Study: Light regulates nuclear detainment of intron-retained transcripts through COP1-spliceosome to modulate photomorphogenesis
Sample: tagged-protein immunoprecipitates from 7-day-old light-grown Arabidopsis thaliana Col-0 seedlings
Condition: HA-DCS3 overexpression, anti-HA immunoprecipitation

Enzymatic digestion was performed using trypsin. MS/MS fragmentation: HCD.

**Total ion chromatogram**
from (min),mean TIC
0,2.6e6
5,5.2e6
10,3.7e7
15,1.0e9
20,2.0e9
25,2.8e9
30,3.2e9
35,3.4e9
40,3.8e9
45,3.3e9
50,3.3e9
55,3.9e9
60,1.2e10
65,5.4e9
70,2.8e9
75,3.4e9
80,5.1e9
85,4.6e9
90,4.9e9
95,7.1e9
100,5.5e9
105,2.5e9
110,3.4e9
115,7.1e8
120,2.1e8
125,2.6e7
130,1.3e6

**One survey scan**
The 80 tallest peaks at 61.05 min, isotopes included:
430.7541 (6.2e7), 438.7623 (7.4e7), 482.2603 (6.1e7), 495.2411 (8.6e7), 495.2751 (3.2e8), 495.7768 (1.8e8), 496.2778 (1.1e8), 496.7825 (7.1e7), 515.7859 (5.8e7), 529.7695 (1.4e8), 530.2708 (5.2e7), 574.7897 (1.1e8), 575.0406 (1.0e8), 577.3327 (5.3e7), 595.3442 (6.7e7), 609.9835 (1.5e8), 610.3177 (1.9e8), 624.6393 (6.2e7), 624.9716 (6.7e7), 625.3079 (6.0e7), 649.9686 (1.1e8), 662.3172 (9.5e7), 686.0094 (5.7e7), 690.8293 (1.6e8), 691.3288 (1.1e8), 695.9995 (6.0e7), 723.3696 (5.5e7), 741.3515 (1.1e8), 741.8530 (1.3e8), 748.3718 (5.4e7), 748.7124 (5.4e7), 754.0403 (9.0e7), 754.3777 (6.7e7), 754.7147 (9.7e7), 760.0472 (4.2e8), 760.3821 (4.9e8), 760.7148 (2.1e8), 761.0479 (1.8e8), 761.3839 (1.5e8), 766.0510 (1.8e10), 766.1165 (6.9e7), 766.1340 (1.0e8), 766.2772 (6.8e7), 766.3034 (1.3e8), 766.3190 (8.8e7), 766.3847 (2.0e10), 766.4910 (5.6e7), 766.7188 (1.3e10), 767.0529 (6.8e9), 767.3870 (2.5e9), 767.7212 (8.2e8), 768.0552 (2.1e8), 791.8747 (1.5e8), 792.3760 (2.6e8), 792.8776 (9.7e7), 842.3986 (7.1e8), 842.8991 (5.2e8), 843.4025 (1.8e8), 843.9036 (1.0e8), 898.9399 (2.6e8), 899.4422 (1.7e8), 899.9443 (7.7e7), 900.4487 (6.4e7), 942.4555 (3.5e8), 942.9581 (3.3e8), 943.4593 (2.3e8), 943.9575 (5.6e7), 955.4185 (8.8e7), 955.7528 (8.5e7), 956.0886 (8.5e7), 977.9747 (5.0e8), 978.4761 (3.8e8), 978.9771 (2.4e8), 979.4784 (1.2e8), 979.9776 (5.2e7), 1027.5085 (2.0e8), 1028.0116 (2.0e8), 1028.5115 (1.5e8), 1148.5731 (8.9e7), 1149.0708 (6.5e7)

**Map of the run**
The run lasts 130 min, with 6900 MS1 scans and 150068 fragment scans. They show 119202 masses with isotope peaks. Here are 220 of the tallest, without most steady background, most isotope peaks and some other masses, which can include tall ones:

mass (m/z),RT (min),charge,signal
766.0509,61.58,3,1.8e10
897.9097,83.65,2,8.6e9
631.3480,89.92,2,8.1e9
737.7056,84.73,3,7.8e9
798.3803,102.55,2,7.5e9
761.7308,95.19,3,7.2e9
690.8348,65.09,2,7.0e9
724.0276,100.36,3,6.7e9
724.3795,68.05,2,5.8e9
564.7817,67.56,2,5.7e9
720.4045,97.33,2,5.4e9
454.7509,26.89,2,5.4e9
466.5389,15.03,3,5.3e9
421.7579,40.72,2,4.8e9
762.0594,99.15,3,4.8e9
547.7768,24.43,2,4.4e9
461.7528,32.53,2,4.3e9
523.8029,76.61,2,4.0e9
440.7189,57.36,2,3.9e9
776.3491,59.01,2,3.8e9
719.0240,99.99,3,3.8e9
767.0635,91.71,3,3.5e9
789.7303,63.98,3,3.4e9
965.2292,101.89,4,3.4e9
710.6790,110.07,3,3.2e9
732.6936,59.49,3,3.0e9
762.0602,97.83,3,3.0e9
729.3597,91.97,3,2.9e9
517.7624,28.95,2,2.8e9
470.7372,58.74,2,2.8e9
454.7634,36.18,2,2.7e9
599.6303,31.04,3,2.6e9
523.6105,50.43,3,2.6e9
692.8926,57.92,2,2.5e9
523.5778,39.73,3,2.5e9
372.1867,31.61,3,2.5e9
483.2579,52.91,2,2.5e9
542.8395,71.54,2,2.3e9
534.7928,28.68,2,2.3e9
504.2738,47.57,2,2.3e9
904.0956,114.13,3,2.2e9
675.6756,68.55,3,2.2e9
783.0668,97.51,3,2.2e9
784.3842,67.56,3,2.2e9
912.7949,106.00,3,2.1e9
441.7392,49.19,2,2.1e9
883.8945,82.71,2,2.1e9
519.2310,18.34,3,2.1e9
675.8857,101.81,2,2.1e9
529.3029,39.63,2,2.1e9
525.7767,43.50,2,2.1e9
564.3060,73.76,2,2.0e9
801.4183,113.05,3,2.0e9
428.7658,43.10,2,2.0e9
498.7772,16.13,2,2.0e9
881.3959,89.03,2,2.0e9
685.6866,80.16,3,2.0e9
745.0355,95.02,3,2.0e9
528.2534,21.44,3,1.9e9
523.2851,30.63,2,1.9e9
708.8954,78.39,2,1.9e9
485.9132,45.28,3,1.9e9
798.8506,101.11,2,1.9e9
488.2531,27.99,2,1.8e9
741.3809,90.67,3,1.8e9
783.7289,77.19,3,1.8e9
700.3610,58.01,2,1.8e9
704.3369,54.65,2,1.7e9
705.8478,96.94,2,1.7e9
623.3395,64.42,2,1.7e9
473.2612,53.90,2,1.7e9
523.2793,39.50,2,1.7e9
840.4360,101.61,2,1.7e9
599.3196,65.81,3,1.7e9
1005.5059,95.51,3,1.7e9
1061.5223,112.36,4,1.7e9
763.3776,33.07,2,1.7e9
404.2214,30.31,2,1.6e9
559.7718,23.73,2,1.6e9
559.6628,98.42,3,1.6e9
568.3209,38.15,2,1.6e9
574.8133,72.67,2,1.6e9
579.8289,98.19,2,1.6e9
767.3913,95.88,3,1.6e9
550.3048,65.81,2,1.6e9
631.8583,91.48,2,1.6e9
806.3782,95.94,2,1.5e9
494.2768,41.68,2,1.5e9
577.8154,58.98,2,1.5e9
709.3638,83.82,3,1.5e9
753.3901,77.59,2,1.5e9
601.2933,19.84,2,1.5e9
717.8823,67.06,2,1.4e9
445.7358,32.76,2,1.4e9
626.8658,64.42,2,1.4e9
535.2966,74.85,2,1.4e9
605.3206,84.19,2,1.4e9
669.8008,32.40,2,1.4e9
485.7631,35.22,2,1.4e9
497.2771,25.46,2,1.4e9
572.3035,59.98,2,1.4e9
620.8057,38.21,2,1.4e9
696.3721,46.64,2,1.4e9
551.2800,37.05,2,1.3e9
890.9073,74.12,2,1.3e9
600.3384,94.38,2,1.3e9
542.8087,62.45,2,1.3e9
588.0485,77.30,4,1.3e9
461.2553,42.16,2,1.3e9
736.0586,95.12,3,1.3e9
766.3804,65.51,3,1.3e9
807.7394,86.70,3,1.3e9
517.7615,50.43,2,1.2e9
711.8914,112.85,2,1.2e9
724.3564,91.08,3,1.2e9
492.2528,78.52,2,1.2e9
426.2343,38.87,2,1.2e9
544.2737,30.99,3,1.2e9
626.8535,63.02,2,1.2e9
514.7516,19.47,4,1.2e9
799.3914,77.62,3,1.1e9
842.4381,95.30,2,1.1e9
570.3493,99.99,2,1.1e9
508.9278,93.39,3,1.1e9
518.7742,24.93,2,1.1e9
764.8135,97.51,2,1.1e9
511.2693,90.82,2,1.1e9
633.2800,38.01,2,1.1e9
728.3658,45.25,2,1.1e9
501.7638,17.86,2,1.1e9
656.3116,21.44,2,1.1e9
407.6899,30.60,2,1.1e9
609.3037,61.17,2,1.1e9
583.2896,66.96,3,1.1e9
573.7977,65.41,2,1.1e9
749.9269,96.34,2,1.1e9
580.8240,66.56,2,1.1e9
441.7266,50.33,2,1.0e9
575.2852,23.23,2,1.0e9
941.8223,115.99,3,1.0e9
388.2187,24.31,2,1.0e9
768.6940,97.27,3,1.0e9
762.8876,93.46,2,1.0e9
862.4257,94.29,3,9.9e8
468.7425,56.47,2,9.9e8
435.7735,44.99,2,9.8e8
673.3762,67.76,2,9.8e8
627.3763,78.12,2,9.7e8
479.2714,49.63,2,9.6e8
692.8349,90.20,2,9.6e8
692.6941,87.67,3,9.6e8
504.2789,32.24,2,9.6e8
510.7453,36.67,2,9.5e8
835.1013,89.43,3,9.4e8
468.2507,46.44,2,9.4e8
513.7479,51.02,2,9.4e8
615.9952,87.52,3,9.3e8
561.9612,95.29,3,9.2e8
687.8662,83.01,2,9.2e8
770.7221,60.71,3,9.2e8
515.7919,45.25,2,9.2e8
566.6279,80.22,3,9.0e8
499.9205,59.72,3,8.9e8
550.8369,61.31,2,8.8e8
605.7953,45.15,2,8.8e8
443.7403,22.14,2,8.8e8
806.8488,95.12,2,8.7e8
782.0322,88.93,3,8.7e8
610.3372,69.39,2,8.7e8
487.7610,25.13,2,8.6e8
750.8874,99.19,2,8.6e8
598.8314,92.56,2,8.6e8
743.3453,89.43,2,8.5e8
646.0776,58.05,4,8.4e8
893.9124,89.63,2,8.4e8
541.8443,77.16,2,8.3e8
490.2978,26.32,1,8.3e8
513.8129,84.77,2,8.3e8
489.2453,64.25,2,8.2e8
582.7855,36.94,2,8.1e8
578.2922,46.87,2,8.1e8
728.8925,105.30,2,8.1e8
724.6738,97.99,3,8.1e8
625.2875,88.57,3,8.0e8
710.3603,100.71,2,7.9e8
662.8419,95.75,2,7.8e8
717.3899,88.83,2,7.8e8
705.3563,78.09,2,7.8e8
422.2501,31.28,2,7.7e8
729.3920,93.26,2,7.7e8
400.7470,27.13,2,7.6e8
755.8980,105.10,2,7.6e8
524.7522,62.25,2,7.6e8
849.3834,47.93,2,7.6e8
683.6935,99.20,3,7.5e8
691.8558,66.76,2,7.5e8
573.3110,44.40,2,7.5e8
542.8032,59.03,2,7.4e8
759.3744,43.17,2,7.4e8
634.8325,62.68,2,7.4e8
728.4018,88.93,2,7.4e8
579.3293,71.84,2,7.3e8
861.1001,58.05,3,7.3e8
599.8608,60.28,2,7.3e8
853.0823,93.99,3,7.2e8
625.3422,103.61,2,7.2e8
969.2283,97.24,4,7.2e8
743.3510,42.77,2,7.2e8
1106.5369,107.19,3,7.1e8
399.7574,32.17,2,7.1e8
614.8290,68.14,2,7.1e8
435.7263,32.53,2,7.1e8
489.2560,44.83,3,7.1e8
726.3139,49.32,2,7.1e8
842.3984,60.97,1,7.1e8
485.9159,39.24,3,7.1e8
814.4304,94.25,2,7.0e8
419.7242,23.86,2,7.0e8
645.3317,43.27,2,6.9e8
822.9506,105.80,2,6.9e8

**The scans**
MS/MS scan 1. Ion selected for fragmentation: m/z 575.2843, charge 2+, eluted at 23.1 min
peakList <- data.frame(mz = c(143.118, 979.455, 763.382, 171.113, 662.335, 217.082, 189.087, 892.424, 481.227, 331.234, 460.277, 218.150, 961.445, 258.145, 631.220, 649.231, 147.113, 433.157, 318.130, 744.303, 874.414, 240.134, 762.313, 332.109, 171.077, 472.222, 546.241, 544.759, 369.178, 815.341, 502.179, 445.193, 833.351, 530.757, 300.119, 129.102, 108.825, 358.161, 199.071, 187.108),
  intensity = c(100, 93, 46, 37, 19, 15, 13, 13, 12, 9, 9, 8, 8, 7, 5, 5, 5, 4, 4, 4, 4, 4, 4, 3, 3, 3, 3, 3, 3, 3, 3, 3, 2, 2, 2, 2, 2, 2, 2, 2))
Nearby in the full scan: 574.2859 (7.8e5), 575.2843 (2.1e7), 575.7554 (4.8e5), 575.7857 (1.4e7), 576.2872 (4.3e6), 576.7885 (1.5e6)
Matched peaks: 147.113 is y1, 218.150 is y2, 331.234 is y3, 460.277 is y4, 662.335 is y6, 763.382 is y7, 892.424 is y8, 979.455 is y9, 171.113 is b2, 258.145 is b3, 129.102 is y1-H2O, 874.414 is y8-H2O, 961.445 is y9-H2O, 481.227 is y9-H2O^2, 530.757 is y10-H2O^2, 240.134 is b3-H2O, 369.178 is b4-H2O, 143.118 is a2, 171.077 is internal TS-H2O, 187.108 is internal VS, 189.087 is internal TS, 199.071 is internal SE-H2O, 217.082 is internal SE, 300.119 is internal SET-H2O, 318.130 is internal SET, 332.109 is internal SDE, 358.161 is internal DEL, 433.157 is internal ETSD, 445.193 is internal SDEL
Putative peptide: AVSETSDELAK
Confidence in the match: firm

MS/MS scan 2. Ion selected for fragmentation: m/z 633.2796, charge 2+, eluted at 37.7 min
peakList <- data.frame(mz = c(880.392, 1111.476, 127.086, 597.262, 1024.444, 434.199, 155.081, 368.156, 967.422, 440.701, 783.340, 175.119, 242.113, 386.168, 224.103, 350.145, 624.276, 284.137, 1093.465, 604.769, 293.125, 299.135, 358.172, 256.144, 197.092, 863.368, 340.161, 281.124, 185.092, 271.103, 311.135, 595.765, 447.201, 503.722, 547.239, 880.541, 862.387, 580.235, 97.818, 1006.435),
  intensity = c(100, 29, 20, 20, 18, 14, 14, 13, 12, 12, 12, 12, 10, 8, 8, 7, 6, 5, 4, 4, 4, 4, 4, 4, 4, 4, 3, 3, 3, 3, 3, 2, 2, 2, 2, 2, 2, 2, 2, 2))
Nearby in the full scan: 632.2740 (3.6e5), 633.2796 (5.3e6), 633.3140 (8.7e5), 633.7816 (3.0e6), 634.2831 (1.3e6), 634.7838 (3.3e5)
Matched peaks: 175.119 is y1, 434.199 is y4, 597.262 is y5, 783.340 is y6, 880.392 is y7, 440.701 is y7^2, 967.422 is y8, 1024.444 is y9, 1111.476 is y10, 604.769 is y11^2, 155.081 is b2, 242.113 is b3, 299.135 is b4, 386.168 is b5, 580.235 is y5-NH3, 862.387 is y7-H2O, 863.368 is y7-NH3, 1006.435 is y9-H2O, 503.722 is y9-H2O^2, 1093.465 is y10-H2O, 547.239 is y10-H2O^2, 595.765 is y11-H2O^2, 224.103 is b3-H2O, 281.124 is b4-H2O, 368.156 is b5-H2O, 127.086 is a2, 358.172 is a5, 624.276 is parent-H2O^2, 185.092 is internal PS, 256.144 is internal PW-CO, 284.137 is internal PW, 447.201 is internal PWY
Putative peptide: GPSGSPWYGSDR
Confidence in the match: firm

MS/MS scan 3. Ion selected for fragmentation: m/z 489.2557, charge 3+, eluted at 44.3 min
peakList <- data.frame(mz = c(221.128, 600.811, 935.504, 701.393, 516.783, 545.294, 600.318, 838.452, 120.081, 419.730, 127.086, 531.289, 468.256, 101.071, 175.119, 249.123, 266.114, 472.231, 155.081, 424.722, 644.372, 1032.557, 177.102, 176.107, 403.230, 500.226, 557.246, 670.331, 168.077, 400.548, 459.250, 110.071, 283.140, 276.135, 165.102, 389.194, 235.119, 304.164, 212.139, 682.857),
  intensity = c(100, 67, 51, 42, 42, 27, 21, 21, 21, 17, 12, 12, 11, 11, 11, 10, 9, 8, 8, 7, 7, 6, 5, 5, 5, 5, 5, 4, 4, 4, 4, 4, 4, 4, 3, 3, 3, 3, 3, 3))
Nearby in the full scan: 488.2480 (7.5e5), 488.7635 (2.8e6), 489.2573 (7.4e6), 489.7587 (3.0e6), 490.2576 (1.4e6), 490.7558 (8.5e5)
Matched peaks: 175.119 is y1, 304.164 is y2, 403.230 is y3, 531.289 is y4, 644.372 is y5, 701.393 is y6, 838.452 is y7, 419.730 is y7^2, 935.504 is y8, 468.256 is y8^2, 1032.557 is y9, 516.783 is y9^2, 545.294 is y10^2, 682.857 is y12^2, 249.123 is b2, 459.250 is y8-H2O^2, 600.318 is y11-H2O^2, 600.811 is y11-NH3^2, 221.128 is a2, 127.086 is internal GP-CO, 155.081 is internal GP, 235.119 is internal PH, 276.135 is internal FQ, 283.140 is internal QGP, 389.194 is internal GPPH, 101.071 is Imm-Q, 110.071 is Imm-H, 120.081 is Imm-F
Putative peptide: TFQGPPHGIQVER
Confidence in the match: firm

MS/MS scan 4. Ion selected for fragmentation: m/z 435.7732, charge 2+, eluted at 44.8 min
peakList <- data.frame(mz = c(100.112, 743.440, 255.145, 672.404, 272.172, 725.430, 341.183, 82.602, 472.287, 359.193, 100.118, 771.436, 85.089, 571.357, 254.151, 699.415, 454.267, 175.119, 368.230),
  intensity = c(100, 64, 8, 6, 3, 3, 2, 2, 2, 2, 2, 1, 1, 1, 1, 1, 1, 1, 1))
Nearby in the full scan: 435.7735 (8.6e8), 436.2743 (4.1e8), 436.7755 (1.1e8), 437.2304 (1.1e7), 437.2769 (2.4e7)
Matched peaks: 175.119 is y1, 272.172 is y2, 472.287 is y4, 672.404 is y6, 255.145 is y2-NH3, 368.230 is y3-NH3
Putative peptide: VVSLSIPR
Confidence in the match: good

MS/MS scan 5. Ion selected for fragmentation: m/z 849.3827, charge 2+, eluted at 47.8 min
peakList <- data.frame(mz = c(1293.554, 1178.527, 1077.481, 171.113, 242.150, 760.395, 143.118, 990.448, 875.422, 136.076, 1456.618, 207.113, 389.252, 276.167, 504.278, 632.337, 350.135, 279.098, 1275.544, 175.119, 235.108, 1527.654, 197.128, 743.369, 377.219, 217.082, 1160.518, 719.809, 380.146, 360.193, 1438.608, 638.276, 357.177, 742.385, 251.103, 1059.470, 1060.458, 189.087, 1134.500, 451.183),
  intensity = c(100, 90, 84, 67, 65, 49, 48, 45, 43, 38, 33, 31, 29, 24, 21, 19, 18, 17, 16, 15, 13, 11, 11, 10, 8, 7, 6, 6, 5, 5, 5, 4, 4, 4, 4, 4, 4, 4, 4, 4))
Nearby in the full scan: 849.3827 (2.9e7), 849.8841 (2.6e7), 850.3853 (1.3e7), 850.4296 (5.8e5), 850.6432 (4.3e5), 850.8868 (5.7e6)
Matched peaks: 175.119 is y1, 276.167 is y2, 389.252 is y3, 504.278 is y4, 632.337 is y5, 760.395 is y6, 875.422 is y7, 990.448 is y8, 1077.481 is y9, 1178.527 is y10, 1293.554 is y11, 1456.618 is y12, 1527.654 is y13, 171.113 is b2, 242.150 is b3, 742.385 is y6-H2O, 743.369 is y6-NH3, 1059.470 is y9-H2O, 1060.458 is y9-NH3, 1160.518 is y10-H2O, 1275.544 is y11-H2O, 638.276 is y11-H2O^2, 1438.608 is y12-H2O, 719.809 is y12-H2O^2, 143.118 is a2, 189.087 is internal TS, 207.113 is internal AY-CO, 217.082 is internal DT, 235.108 is internal AY, 251.103 is internal YD-CO, 279.098 is internal YD, 350.135 is internal AYD, 357.177 is internal QDI, 380.146 is internal YDT, 451.183 is internal AYDT, 136.076 is Imm-Y
Putative peptide: GLAYDTSDDQQDITR
Confidence in the match: firm

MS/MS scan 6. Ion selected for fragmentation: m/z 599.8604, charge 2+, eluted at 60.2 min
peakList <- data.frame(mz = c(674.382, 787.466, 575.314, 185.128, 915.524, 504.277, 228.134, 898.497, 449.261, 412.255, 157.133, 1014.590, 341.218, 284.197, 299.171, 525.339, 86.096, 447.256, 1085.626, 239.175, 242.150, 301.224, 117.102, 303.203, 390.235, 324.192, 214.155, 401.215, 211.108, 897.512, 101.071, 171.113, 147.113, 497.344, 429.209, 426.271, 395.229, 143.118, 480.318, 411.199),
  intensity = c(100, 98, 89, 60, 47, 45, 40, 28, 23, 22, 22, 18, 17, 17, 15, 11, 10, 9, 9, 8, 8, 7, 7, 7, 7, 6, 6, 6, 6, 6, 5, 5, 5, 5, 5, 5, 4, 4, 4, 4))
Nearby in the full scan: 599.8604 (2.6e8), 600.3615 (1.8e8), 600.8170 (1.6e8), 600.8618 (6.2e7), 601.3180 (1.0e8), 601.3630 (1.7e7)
Matched peaks: 147.113 is y1, 303.203 is y3, 390.235 is y4, 447.256 is y5, 504.277 is y6, 575.314 is y7, 674.382 is y8, 787.466 is y9, 915.524 is y10, 1014.590 is y11, 1085.626 is y12, 185.128 is b2, 284.197 is b3, 412.255 is b4, 525.339 is b5, 897.512 is y10-H2O, 898.497 is y10-NH3, 449.261 is y10-H2O^2, 395.229 is b4-NH3, 157.133 is a2, 497.344 is a5, 143.118 is internal AV-CO, 171.113 is internal AV, 214.155 is internal QL-CO, 228.134 is internal VQ, 242.150 is internal QL, 299.171 is internal AVQ, 341.218 is internal VQL, 86.096 is Imm-L/I, 101.071 is Imm-Q
Putative peptide: LAVQLVAGGSGVK
Confidence in the match: firm

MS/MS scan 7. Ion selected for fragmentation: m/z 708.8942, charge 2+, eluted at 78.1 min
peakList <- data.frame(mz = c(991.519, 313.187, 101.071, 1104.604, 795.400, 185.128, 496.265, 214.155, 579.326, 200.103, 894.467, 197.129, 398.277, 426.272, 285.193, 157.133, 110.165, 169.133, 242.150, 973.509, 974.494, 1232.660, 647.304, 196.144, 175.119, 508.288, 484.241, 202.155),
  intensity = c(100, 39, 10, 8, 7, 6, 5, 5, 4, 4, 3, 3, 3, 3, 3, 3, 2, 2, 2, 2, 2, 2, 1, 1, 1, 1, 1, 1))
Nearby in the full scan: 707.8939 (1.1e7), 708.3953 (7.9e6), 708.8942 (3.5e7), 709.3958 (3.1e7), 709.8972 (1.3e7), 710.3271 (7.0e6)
Matched peaks: 175.119 is y1, 508.288 is y4, 579.326 is y5, 795.400 is y7, 894.467 is y8, 991.519 is y9, 496.265 is y9^2, 1104.604 is y10, 1232.660 is y11, 185.128 is b2, 313.187 is b3, 426.272 is b4, 973.509 is y9-H2O, 974.494 is y9-NH3, 157.133 is a2, 285.193 is a3, 398.277 is a4, 169.133 is internal PV-CO, 197.129 is internal PV, 200.103 is internal AQ, 214.155 is internal QI-CO, 242.150 is internal QI, 484.241 is internal PVSEA, 647.304 is internal PVSEAY, 101.071 is Imm-Q
Putative peptide: IAQIPVSEAYLGR
Confidence in the match: firm

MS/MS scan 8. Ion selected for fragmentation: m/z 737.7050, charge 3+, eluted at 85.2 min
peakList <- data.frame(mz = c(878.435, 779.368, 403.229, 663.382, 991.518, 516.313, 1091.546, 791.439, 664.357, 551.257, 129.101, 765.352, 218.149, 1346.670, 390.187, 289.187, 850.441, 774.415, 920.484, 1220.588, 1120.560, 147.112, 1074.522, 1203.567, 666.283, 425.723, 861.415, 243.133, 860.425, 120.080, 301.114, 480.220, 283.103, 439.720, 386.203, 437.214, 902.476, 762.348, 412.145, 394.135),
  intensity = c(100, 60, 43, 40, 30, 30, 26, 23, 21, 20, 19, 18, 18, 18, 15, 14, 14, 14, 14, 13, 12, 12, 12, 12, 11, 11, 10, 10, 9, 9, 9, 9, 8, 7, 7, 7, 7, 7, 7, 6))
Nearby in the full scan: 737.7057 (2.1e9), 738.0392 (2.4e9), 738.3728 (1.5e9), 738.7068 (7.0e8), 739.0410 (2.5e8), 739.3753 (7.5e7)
Matched peaks: 147.112 is y1, 218.149 is y2, 289.187 is y3, 403.229 is y4, 516.313 is y5, 663.382 is y6, 791.439 is y7, 920.484 is y8, 1091.546 is y10, 1220.588 is y11, 437.214 is b4, 551.257 is b5, 779.368 is b7, 390.187 is b7^2, 878.435 is b8, 439.720 is b8^2, 991.518 is b9, 1120.560 is b10, 129.101 is y1-H2O, 386.203 is y4-NH3, 774.415 is y7-NH3, 902.476 is y8-H2O, 1074.522 is y10-NH3, 1203.567 is y11-NH3, 762.348 is b7-NH3, 860.425 is b8-H2O, 861.415 is b8-NH3, 850.441 is a8, 243.133 is internal LE, 283.103 is internal EGN-H2O, 301.114 is internal EGN, 480.220 is internal HNID, 120.080 is Imm-F
Putative peptide: LGEHNIDVLEGNEQFINAAK
Confidence in the match: firm

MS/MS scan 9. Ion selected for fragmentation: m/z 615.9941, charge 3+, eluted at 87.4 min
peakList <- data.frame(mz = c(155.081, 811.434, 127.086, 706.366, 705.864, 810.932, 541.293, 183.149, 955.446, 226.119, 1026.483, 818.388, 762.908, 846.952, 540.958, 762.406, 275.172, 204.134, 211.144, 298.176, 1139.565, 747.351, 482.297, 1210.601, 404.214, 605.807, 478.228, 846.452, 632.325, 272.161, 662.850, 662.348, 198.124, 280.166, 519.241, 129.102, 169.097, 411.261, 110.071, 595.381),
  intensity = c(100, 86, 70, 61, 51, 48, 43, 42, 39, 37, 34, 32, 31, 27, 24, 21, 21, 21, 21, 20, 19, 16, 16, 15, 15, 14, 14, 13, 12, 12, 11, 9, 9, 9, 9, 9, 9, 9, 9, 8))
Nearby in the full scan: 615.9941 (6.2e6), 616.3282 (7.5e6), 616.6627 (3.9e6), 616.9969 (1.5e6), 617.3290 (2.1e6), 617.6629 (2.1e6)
Matched peaks: 204.134 is y2, 275.172 is y3, 404.214 is y4, 519.241 is y5, 632.325 is y6, 747.351 is y7, 818.388 is y8, 955.446 is y9, 478.228 is y9^2, 1026.483 is y10, 1139.565 is y11, 1210.601 is y12, 605.807 is y12^2, 662.348 is y13^2, 705.864 is y14^2, 762.406 is y15^2, 810.932 is y16^2, 540.958 is y16^3, 846.452 is y17^2, 155.081 is b2, 226.119 is b3, 129.102 is y1-H2O, 127.086 is a2, 198.124 is a3, 169.097 is internal PA, 183.149 is internal PL-CO, 211.144 is internal PL, 272.161 is internal SLA, 280.166 is internal PLS-H2O, 298.176 is internal PLS, 411.261 is internal PLSL, 482.297 is internal PLSLA, 595.381 is internal PLSLAL, 110.071 is Imm-H, 541.293 is y16^3 isotope, 662.850 is y13^2 isotope, 706.366 is y14^2 isotope, 762.908 is y15^2 isotope, 811.434 is y16^2 isotope, 846.952 is y17^2 isotope
Putative peptide: GPAPLSLALAHADIDEAGK
Confidence in the match: firm

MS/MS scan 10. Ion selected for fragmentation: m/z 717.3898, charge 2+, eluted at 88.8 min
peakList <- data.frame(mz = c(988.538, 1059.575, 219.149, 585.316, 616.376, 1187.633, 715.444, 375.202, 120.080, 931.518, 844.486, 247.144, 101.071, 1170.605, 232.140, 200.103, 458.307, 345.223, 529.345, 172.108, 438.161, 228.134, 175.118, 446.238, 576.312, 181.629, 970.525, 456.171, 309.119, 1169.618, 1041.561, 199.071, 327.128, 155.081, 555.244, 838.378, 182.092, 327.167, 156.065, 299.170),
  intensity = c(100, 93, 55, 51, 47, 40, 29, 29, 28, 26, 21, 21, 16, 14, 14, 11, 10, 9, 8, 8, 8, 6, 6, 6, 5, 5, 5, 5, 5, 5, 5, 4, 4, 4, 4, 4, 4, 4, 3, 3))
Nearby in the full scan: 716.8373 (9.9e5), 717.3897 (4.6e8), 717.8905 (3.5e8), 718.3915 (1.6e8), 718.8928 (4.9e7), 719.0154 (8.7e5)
Matched peaks: 175.118 is y1, 232.140 is y2, 345.223 is y3, 458.307 is y4, 529.345 is y5, 616.376 is y6, 715.444 is y7, 844.486 is y8, 931.518 is y9, 988.538 is y10, 1059.575 is y11, 1187.633 is y12, 247.144 is b2, 375.202 is b3, 446.238 is b4, 970.525 is y10-H2O, 1041.561 is y11-H2O, 1169.618 is y12-H2O, 1170.605 is y12-NH3, 585.316 is y12-H2O^2, 219.149 is a2, 172.108 is internal QA-CO, 200.103 is internal QA, 228.134 is internal VQ, 299.170 is internal VQA, 101.071 is Imm-Q, 120.080 is Imm-F
Putative peptide: FVQAGSEVSALLGR
Confidence in the match: firm

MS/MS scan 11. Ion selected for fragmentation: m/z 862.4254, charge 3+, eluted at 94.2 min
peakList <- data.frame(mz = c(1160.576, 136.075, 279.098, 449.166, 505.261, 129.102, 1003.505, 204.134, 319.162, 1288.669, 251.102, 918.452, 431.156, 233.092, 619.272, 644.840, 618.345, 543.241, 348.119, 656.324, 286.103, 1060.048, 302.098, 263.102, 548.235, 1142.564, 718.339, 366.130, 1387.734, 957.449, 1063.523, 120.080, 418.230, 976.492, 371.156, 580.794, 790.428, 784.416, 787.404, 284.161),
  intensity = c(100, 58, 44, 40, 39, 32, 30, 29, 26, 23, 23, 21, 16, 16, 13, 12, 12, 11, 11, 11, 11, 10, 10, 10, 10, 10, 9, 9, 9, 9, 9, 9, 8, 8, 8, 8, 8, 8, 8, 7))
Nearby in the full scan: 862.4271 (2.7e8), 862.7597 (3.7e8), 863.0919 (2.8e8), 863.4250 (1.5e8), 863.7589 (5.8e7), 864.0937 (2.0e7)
Matched peaks: 204.134 is y2, 319.162 is y3, 418.230 is y4, 505.261 is y5, 618.345 is y6, 790.428 is y8, 976.492 is y10, 1063.523 is y11, 1160.576 is y12, 580.794 is y12^2, 1288.669 is y13, 644.840 is y13^2, 1387.734 is y14, 787.404 is y16^2, 918.452 is y18^2, 1003.505 is y20^2, 1060.048 is y21^2, 279.098 is b2, 366.130 is b3, 129.102 is y1-H2O, 1142.564 is y12-H2O, 348.119 is b3-H2O, 449.166 is b4-H2O, 619.272 is b6-H2O, 251.102 is a2, 263.102 is internal FD, 302.098 is internal DAD, 371.156 is internal PSGE, 543.241 is internal PSGETA, 120.080 is Imm-F, 136.075 is Imm-Y
Putative peptide: YDSTLGIFDADVKPSGETAISVDGK
Confidence in the match: firm

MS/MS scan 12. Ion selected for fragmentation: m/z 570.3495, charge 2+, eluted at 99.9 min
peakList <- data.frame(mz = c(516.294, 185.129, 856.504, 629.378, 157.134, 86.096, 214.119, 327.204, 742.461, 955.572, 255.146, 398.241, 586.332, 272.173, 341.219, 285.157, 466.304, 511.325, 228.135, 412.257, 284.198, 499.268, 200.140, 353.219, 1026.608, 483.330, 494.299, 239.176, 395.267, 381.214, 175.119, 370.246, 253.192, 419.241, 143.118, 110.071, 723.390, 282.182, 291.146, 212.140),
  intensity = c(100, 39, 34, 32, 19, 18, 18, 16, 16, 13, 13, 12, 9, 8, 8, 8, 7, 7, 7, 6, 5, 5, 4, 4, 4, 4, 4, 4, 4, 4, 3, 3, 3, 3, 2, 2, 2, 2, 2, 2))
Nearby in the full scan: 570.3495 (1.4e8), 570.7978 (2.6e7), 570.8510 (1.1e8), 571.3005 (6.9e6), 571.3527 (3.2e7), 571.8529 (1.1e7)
Matched peaks: 175.119 is y1, 272.173 is y2, 419.241 is y3, 516.294 is y4, 629.378 is y5, 742.461 is y6, 856.504 is y7, 955.572 is y8, 1026.608 is y9, 185.129 is b2, 284.198 is b3, 398.241 is b4, 511.325 is b5, 255.146 is y2-NH3, 499.268 is y4-NH3, 381.214 is b4-NH3, 494.299 is b5-NH3, 157.134 is a2, 370.246 is a4, 483.330 is a5, 200.140 is internal NL-CO, 214.119 is internal VN, 228.135 is internal NL, 285.157 is internal AVN, 327.204 is internal VNL, 341.219 is internal NLI, 86.096 is Imm-L/I
Putative peptide: LAVNLIPFPR
Confidence in the match: firm

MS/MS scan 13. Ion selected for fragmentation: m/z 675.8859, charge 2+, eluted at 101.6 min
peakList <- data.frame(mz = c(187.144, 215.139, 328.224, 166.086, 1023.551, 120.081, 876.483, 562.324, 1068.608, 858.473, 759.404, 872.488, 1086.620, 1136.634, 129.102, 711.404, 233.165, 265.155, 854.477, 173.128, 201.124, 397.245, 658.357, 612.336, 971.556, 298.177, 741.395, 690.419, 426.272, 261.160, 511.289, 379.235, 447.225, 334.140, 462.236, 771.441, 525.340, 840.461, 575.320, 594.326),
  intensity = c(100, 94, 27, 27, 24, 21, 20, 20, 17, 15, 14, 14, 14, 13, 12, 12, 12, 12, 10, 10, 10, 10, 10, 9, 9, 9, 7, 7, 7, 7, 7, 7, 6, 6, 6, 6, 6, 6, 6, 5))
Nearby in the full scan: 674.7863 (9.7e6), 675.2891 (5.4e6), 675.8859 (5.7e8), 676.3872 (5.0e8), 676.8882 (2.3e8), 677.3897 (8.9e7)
Matched peaks: 166.086 is y1, 265.155 is y2, 562.324 is y5, 690.419 is y6, 876.483 is y8, 1023.551 is y9, 1136.634 is y10, 215.139 is b2, 328.224 is b3, 1086.620 is b10, 858.473 is y8-H2O, 771.441 is b7-H2O, 1068.608 is b10-H2O, 187.144 is a2, 173.128 is internal VT-CO, 201.124 is internal VT, 233.165 is internal LF-CO, 261.160 is internal LF, 298.177 is internal PVT, 334.140 is internal FGE, 397.245 is internal PVTV, 426.272 is internal KPVT, 447.225 is internal LFGE, 462.236 is internal FGEK, 120.081 is Imm-F
Putative peptide: TLLFGEKPVTVF
Confidence in the match: firm

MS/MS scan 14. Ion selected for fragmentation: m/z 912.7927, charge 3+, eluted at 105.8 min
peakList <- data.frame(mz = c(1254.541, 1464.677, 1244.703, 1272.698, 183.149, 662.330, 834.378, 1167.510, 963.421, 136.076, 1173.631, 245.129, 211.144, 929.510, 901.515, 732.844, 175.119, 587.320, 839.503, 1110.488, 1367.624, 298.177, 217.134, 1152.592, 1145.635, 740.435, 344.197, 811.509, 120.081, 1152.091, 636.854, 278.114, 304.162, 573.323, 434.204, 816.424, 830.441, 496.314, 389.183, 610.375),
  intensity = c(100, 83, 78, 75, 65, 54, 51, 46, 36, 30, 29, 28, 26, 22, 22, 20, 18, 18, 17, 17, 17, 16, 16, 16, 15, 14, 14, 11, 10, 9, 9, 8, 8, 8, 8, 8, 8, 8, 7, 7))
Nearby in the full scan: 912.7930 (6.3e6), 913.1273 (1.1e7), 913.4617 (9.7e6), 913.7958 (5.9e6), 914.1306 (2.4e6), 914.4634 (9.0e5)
Matched peaks: 175.119 is y1, 304.162 is y2, 662.330 is y5, 389.183 is y6^2, 834.378 is y7, 963.421 is y8, 1110.488 is y9, 1167.510 is y10, 1254.541 is y11, 1367.624 is y12, 1464.677 is y13, 732.844 is y13^2, 1152.091 is y20^2, 434.204 is b4, 816.424 is b7, 929.510 is b8, 1173.631 is b10, 587.320 is b10^2, 1272.698 is b11, 636.854 is b11^2, 901.515 is a8, 1145.635 is a10, 1244.703 is a11, 183.149 is internal IP-CO, 211.144 is internal IP, 217.134 is internal PF-CO, 245.129 is internal PF, 278.114 is internal YN, 298.177 is internal PIS, 344.197 is internal PFV, 496.314 is internal PDK(+42.05)I, 740.435 is internal PDK(+42.05)IPF, 120.081 is Imm-F, 136.076 is Imm-Y, 1152.592 is y20^2 isotope
Putative peptide: VGYNPDK(+42.05)IPFVPISGFEGDNMIER
Confidence in the match: good

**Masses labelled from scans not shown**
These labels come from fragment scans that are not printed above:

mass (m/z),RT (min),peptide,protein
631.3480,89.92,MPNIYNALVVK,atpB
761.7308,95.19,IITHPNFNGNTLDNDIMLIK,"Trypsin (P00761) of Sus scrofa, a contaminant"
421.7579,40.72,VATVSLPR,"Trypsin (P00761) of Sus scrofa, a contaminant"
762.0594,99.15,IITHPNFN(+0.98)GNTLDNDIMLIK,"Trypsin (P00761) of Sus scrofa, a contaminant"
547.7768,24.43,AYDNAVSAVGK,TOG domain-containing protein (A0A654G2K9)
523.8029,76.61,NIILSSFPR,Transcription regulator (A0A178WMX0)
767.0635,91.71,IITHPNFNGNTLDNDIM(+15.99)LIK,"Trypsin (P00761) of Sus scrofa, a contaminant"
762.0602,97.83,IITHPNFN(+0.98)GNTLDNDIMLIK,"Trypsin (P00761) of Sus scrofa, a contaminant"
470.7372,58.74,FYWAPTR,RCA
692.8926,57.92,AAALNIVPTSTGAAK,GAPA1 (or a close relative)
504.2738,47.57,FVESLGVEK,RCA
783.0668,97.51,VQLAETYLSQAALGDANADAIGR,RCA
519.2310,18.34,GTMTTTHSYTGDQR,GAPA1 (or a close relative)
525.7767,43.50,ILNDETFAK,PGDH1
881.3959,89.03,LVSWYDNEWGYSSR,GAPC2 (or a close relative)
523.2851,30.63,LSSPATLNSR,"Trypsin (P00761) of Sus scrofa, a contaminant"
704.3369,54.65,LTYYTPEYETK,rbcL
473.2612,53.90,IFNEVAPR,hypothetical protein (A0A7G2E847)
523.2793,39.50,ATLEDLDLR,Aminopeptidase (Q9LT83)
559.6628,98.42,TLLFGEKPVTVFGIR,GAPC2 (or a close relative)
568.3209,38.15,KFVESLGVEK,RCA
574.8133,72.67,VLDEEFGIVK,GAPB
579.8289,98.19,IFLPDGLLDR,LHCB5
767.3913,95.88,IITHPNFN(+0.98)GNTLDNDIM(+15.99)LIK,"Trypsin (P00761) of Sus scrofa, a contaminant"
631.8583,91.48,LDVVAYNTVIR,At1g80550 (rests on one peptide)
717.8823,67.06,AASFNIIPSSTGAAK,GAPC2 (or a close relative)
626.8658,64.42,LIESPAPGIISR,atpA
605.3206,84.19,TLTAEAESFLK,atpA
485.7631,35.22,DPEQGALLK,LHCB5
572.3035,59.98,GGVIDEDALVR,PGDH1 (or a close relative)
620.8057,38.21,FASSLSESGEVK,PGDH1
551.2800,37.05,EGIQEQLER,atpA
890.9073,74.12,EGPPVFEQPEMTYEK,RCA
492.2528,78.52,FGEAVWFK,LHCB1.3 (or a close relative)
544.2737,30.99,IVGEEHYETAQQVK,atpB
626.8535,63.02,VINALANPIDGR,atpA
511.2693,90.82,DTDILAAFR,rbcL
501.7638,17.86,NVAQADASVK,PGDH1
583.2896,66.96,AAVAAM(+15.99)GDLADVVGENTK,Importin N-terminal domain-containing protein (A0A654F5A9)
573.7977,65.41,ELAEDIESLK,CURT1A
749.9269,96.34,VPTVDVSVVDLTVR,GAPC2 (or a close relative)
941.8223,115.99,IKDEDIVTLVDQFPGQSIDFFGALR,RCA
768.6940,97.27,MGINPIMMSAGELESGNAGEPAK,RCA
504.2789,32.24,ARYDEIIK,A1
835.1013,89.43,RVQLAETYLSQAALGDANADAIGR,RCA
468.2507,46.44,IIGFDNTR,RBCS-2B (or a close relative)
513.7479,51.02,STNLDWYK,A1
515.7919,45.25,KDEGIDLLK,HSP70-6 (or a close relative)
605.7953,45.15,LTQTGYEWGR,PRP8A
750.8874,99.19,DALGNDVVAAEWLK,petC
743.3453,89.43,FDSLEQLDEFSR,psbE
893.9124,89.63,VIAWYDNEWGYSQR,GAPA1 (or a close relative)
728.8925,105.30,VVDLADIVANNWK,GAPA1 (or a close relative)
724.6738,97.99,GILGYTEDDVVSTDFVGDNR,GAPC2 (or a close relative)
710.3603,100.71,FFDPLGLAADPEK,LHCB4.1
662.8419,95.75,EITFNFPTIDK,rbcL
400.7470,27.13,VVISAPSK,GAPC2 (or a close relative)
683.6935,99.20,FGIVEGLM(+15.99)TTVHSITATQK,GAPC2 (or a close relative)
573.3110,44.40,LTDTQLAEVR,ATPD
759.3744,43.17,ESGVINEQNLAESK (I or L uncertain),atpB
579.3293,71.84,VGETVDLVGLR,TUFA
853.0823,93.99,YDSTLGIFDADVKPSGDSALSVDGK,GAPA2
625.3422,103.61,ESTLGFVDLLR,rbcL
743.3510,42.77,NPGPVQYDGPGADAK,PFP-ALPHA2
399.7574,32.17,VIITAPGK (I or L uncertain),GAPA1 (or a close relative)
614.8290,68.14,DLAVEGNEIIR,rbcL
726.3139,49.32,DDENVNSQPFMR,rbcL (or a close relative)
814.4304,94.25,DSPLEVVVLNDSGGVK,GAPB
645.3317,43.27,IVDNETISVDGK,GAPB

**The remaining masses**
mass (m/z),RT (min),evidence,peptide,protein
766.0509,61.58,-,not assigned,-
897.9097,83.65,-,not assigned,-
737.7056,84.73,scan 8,LGEHNIDVLEGNEQFINAAK,"Trypsin (P00761) of Sus scrofa, a contaminant"
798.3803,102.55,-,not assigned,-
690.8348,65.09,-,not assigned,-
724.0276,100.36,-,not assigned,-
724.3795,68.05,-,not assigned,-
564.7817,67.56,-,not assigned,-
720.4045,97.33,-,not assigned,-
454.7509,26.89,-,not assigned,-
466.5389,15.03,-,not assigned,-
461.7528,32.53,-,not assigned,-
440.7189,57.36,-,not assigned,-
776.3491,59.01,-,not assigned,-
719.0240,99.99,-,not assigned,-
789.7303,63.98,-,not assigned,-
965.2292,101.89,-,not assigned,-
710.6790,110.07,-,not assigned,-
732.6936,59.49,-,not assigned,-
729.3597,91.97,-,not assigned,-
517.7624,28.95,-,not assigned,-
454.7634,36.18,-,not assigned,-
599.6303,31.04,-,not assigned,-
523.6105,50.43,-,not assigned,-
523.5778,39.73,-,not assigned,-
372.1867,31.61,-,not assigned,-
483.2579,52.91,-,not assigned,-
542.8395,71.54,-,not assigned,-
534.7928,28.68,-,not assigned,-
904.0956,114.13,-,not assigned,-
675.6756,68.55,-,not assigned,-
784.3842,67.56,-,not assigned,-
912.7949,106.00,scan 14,VGYNPDK(+42.05)IPFVPISGFEGDNMIER,A1
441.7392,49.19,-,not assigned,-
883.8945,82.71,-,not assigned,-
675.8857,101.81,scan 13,TLLFGEKPVTVF,GAPC2 (or a close relative)
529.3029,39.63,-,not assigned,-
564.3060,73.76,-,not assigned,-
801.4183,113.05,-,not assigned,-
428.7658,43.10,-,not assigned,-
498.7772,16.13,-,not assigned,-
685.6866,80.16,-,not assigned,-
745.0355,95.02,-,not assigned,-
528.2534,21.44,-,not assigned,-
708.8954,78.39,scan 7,IAQIPVSEAYLGR,atpA
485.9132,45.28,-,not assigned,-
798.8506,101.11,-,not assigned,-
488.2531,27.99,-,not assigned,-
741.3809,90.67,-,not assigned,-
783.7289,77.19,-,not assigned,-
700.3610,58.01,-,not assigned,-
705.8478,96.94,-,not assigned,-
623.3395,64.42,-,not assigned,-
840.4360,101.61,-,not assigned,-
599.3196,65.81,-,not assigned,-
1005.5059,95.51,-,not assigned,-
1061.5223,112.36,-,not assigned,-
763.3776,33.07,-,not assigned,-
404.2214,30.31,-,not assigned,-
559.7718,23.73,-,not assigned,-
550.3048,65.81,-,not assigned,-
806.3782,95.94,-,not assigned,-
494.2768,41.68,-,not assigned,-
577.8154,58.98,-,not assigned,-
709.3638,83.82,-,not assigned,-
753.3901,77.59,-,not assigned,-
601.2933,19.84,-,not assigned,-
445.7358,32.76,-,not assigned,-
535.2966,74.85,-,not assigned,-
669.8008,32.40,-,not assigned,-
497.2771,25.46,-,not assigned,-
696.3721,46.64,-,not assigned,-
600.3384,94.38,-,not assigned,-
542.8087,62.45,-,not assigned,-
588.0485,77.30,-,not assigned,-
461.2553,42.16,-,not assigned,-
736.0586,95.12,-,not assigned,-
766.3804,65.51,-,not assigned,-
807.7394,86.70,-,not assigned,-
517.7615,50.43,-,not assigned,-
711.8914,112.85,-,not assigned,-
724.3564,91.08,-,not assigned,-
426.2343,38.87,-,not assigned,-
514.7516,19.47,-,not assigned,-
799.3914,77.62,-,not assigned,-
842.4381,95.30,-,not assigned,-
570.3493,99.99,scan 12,LAVNLIPFPR,TUBB5 (or a close relative)
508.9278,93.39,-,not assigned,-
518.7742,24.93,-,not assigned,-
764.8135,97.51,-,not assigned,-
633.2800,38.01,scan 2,GPSGSPWYGSDR,LHCB1.3 (or a close relative)
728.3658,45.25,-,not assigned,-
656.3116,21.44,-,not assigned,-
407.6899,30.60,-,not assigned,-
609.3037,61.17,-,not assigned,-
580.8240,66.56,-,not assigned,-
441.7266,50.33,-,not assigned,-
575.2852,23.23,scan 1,AVSETSDELAK,LHCB5
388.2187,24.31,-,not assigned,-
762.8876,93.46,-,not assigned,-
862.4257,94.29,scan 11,YDSTLGIFDADVKPSGETAISVDGK,GAPA1
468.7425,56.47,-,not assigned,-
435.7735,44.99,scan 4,VVSLSIPR,ZAR1
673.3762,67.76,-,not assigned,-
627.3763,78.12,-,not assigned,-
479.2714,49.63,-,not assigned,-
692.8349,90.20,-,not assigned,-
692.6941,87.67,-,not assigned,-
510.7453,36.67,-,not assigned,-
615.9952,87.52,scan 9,GPAPLSLALAHADIDEAGK,petC
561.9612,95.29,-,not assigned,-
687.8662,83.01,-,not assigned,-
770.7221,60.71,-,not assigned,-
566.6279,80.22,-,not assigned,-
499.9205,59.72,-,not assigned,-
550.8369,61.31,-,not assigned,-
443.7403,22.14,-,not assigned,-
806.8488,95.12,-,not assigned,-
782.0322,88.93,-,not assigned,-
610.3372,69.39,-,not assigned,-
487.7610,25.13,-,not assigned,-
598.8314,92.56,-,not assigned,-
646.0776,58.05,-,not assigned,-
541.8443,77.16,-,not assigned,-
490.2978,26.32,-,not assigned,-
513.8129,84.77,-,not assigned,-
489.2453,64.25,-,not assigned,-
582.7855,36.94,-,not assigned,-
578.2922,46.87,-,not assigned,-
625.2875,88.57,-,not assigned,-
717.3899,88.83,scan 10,FVQAGSEVSALLGR,atpB
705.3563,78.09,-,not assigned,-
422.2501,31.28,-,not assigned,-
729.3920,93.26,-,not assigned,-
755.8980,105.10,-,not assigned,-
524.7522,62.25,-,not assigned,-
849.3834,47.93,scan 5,GLAYDTSDDQQDITR,RCA
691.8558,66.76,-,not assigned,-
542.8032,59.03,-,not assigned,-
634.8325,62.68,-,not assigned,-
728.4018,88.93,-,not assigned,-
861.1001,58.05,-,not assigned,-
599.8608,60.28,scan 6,LAVQLVAGGSGVK,PGDH1
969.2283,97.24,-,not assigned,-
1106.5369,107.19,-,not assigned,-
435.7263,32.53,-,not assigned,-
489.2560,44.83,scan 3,TFQGPPHGIQVER,rbcL
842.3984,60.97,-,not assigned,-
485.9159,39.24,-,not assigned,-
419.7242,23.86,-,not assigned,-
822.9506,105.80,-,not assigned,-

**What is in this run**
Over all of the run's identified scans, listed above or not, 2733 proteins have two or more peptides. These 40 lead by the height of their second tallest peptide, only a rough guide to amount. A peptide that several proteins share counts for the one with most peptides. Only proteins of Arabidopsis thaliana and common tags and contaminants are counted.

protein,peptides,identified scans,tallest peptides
"Trypsin (P00761, Sus scrofa), a common contaminant",46,323,7.8e9 7.2e9 4.8e9
"Glyceraldehyde-3-phosphate dehydrogenase GAPA1, chloroplastic (GAPA1, P25856)",60,240,2.6e9 2.5e9 2.1e9
"Ribulose bisphosphate carboxylase/oxygenase activase, chloroplastic (RCA, P10896)",142,605,2.8e9 2.3e9 2.2e9
"Glyceraldehyde-3-phosphate dehydrogenase GAPC2, cytosolic (GAPC2, Q9FX54)",82,292,2.1e9 2.0e9 1.6e9
"Elongation factor 1-alpha 1 (A1, P0DH99)",47,176,2.1e9 1.8e9 9.6e8
"ATP synthase subunit alpha, chloroplastic (atpA, P56757)",62,210,1.9e9 1.4e9 1.4e9
"D-3-phosphoglycerate dehydrogenase 1, chloroplastic (PGDH1, O49485)",61,207,2.1e9 1.4e9 1.4e9
"Chlorophyll a-b binding protein CP26, chloroplastic (LHCB5, Q9XF89)",43,121,1.6e9 1.4e9 1.0e9
"ATP synthase subunit beta, chloroplastic (atpB, P19366)",79,320,8.1e9 1.2e9 9.0e8
"Ribulose bisphosphate carboxylase large chain (rbcL, O03042)",48,173,1.7e9 1.1e9 7.8e8
"Chlorophyll a-b binding protein 1, chloroplastic (LHCB1.3, P04778) (or a close relative)",27,77,1.2e9 1.1e9 6.5e8
"Cytochrome b6-f complex iron-sulfur subunit, chloroplastic (petC, Q9ZR03)",21,70,9.3e8 8.6e8 6.3e8
"Glyceraldehyde-3-phosphate dehydrogenase GAPB, chloroplastic (GAPB, P25857)",31,127,1.6e9 7.0e8 6.9e8
"DExH-box ATP-dependent RNA helicase DExH12 (BRR2A, Q9SYP1)",255,840,1.0e9 6.5e8 6.1e8
"Protein CURVATURE THYLAKOID 1A, chloroplastic (CURT1A, O04616)",8,29,1.1e9 6.4e8 2.7e8
"Allene oxide cyclase 2, chloroplastic (AOC2, Q9LS02)",22,68,6.2e8 5.5e8 3.1e8
"Photosystem II 22 kDa protein, chloroplastic (PSBS, Q9XF91)",11,26,5.6e8 5.3e8 3.0e8
"Importin N-terminal domain-containing protein (AN1_LOCUS12188, A0A654F5A9)",45,145,1.1e9 5.2e8 2.5e8
"Chlorophyll a-b binding protein CP29.1, chloroplastic (LHCB4.1, Q07473)",4,9,7.9e8 4.7e8 7.4e7
"Beta-galactosidase (lacZ, P00722, Escherichia coli)",87,286,5.6e8 4.6e8 4.5e8
"Keratin, type II cytoskeletal 1 (KRT1, P04264, Homo sapiens), a common contaminant",49,156,5.4e8 4.5e8 4.5e8
"Pre-mRNA-processing-splicing factor 8A (PRP8A, Q9SSD2)",185,671,8.8e8 4.4e8 3.7e8
"Elongation factor Tu, chloroplastic (TUFA, P17745)",39,137,7.3e8 4.1e8 2.3e8
"Keratin, type I cytoskeletal 10 (KRT10, P13645, Homo sapiens), a common contaminant",33,115,9.4e9 4.0e8 2.9e8
"ATP synthase subunit delta, chloroplastic (ATPD, Q9SSS9)",21,56,7.5e8 3.9e8 1.8e8
"ATP synthase gamma chain 1, chloroplastic (ATPC1, Q01908)",29,75,4.1e8 3.5e8 2.3e8
"Photosystem II CP47 reaction center protein (psbB, P56777)",18,66,4.7e8 3.4e8 2.5e8
"Actin-8 (ACT8, Q96293) (or a close relative)",41,114,4.7e8 3.3e8 2.9e8
"Uridine/cytidine kinase UKL1, chloroplastic (UKL1, Q9FKS0)",44,111,4.8e8 3.3e8 3.1e8
"Photosystem II CP43 reaction center protein (psbC, P56778)",25,86,5.1e8 3.3e8 1.7e8
"Ribulose bisphosphate carboxylase small subunit 2B, chloroplastic (RBCS-2B, P10797) (or a close relative)",22,75,9.4e8 3.2e8 3.0e8
"110 kDa U5 small nuclear ribonucleoprotein component CLO (CLO, Q9LNC5)",82,240,3.4e8 3.1e8 2.7e8
"Protein PLASTID TRANSCRIPTIONALLY ACTIVE 16, chloroplastic (PTAC16, Q9STF2)",45,144,5.1e8 3.1e8 2.8e8
"ATP synthase subunit b, chloroplastic (atpF, P56759)",14,45,4.2e8 3.1e8 1.6e8
"Eukaryotic initiation factor 4A-2 (TIF4A-2, P41377)",36,135,4.3e8 3.0e8 2.4e8
"Photosystem I reaction center subunit N, chloroplastic (PSAN, P49107)",4,9,4.8e8 3.0e8 6.0e6
"Cytochrome b6 (petB, P56773)",10,22,3.9e8 2.9e8 1.8e8
"Large ribosomal subunit protein uL6z/uL6y (RPL9B, P49209)",16,51,4.6e8 2.8e8 2.5e8
"Ribulose bisphosphate carboxylase small subunit 1A, chloroplastic (RBCS-1A, P10795)",17,49,4.0e8 2.7e8 2.2e8
"Cytochrome f (petA, P56771)",22,68,2.9e8 2.6e8 1.4e8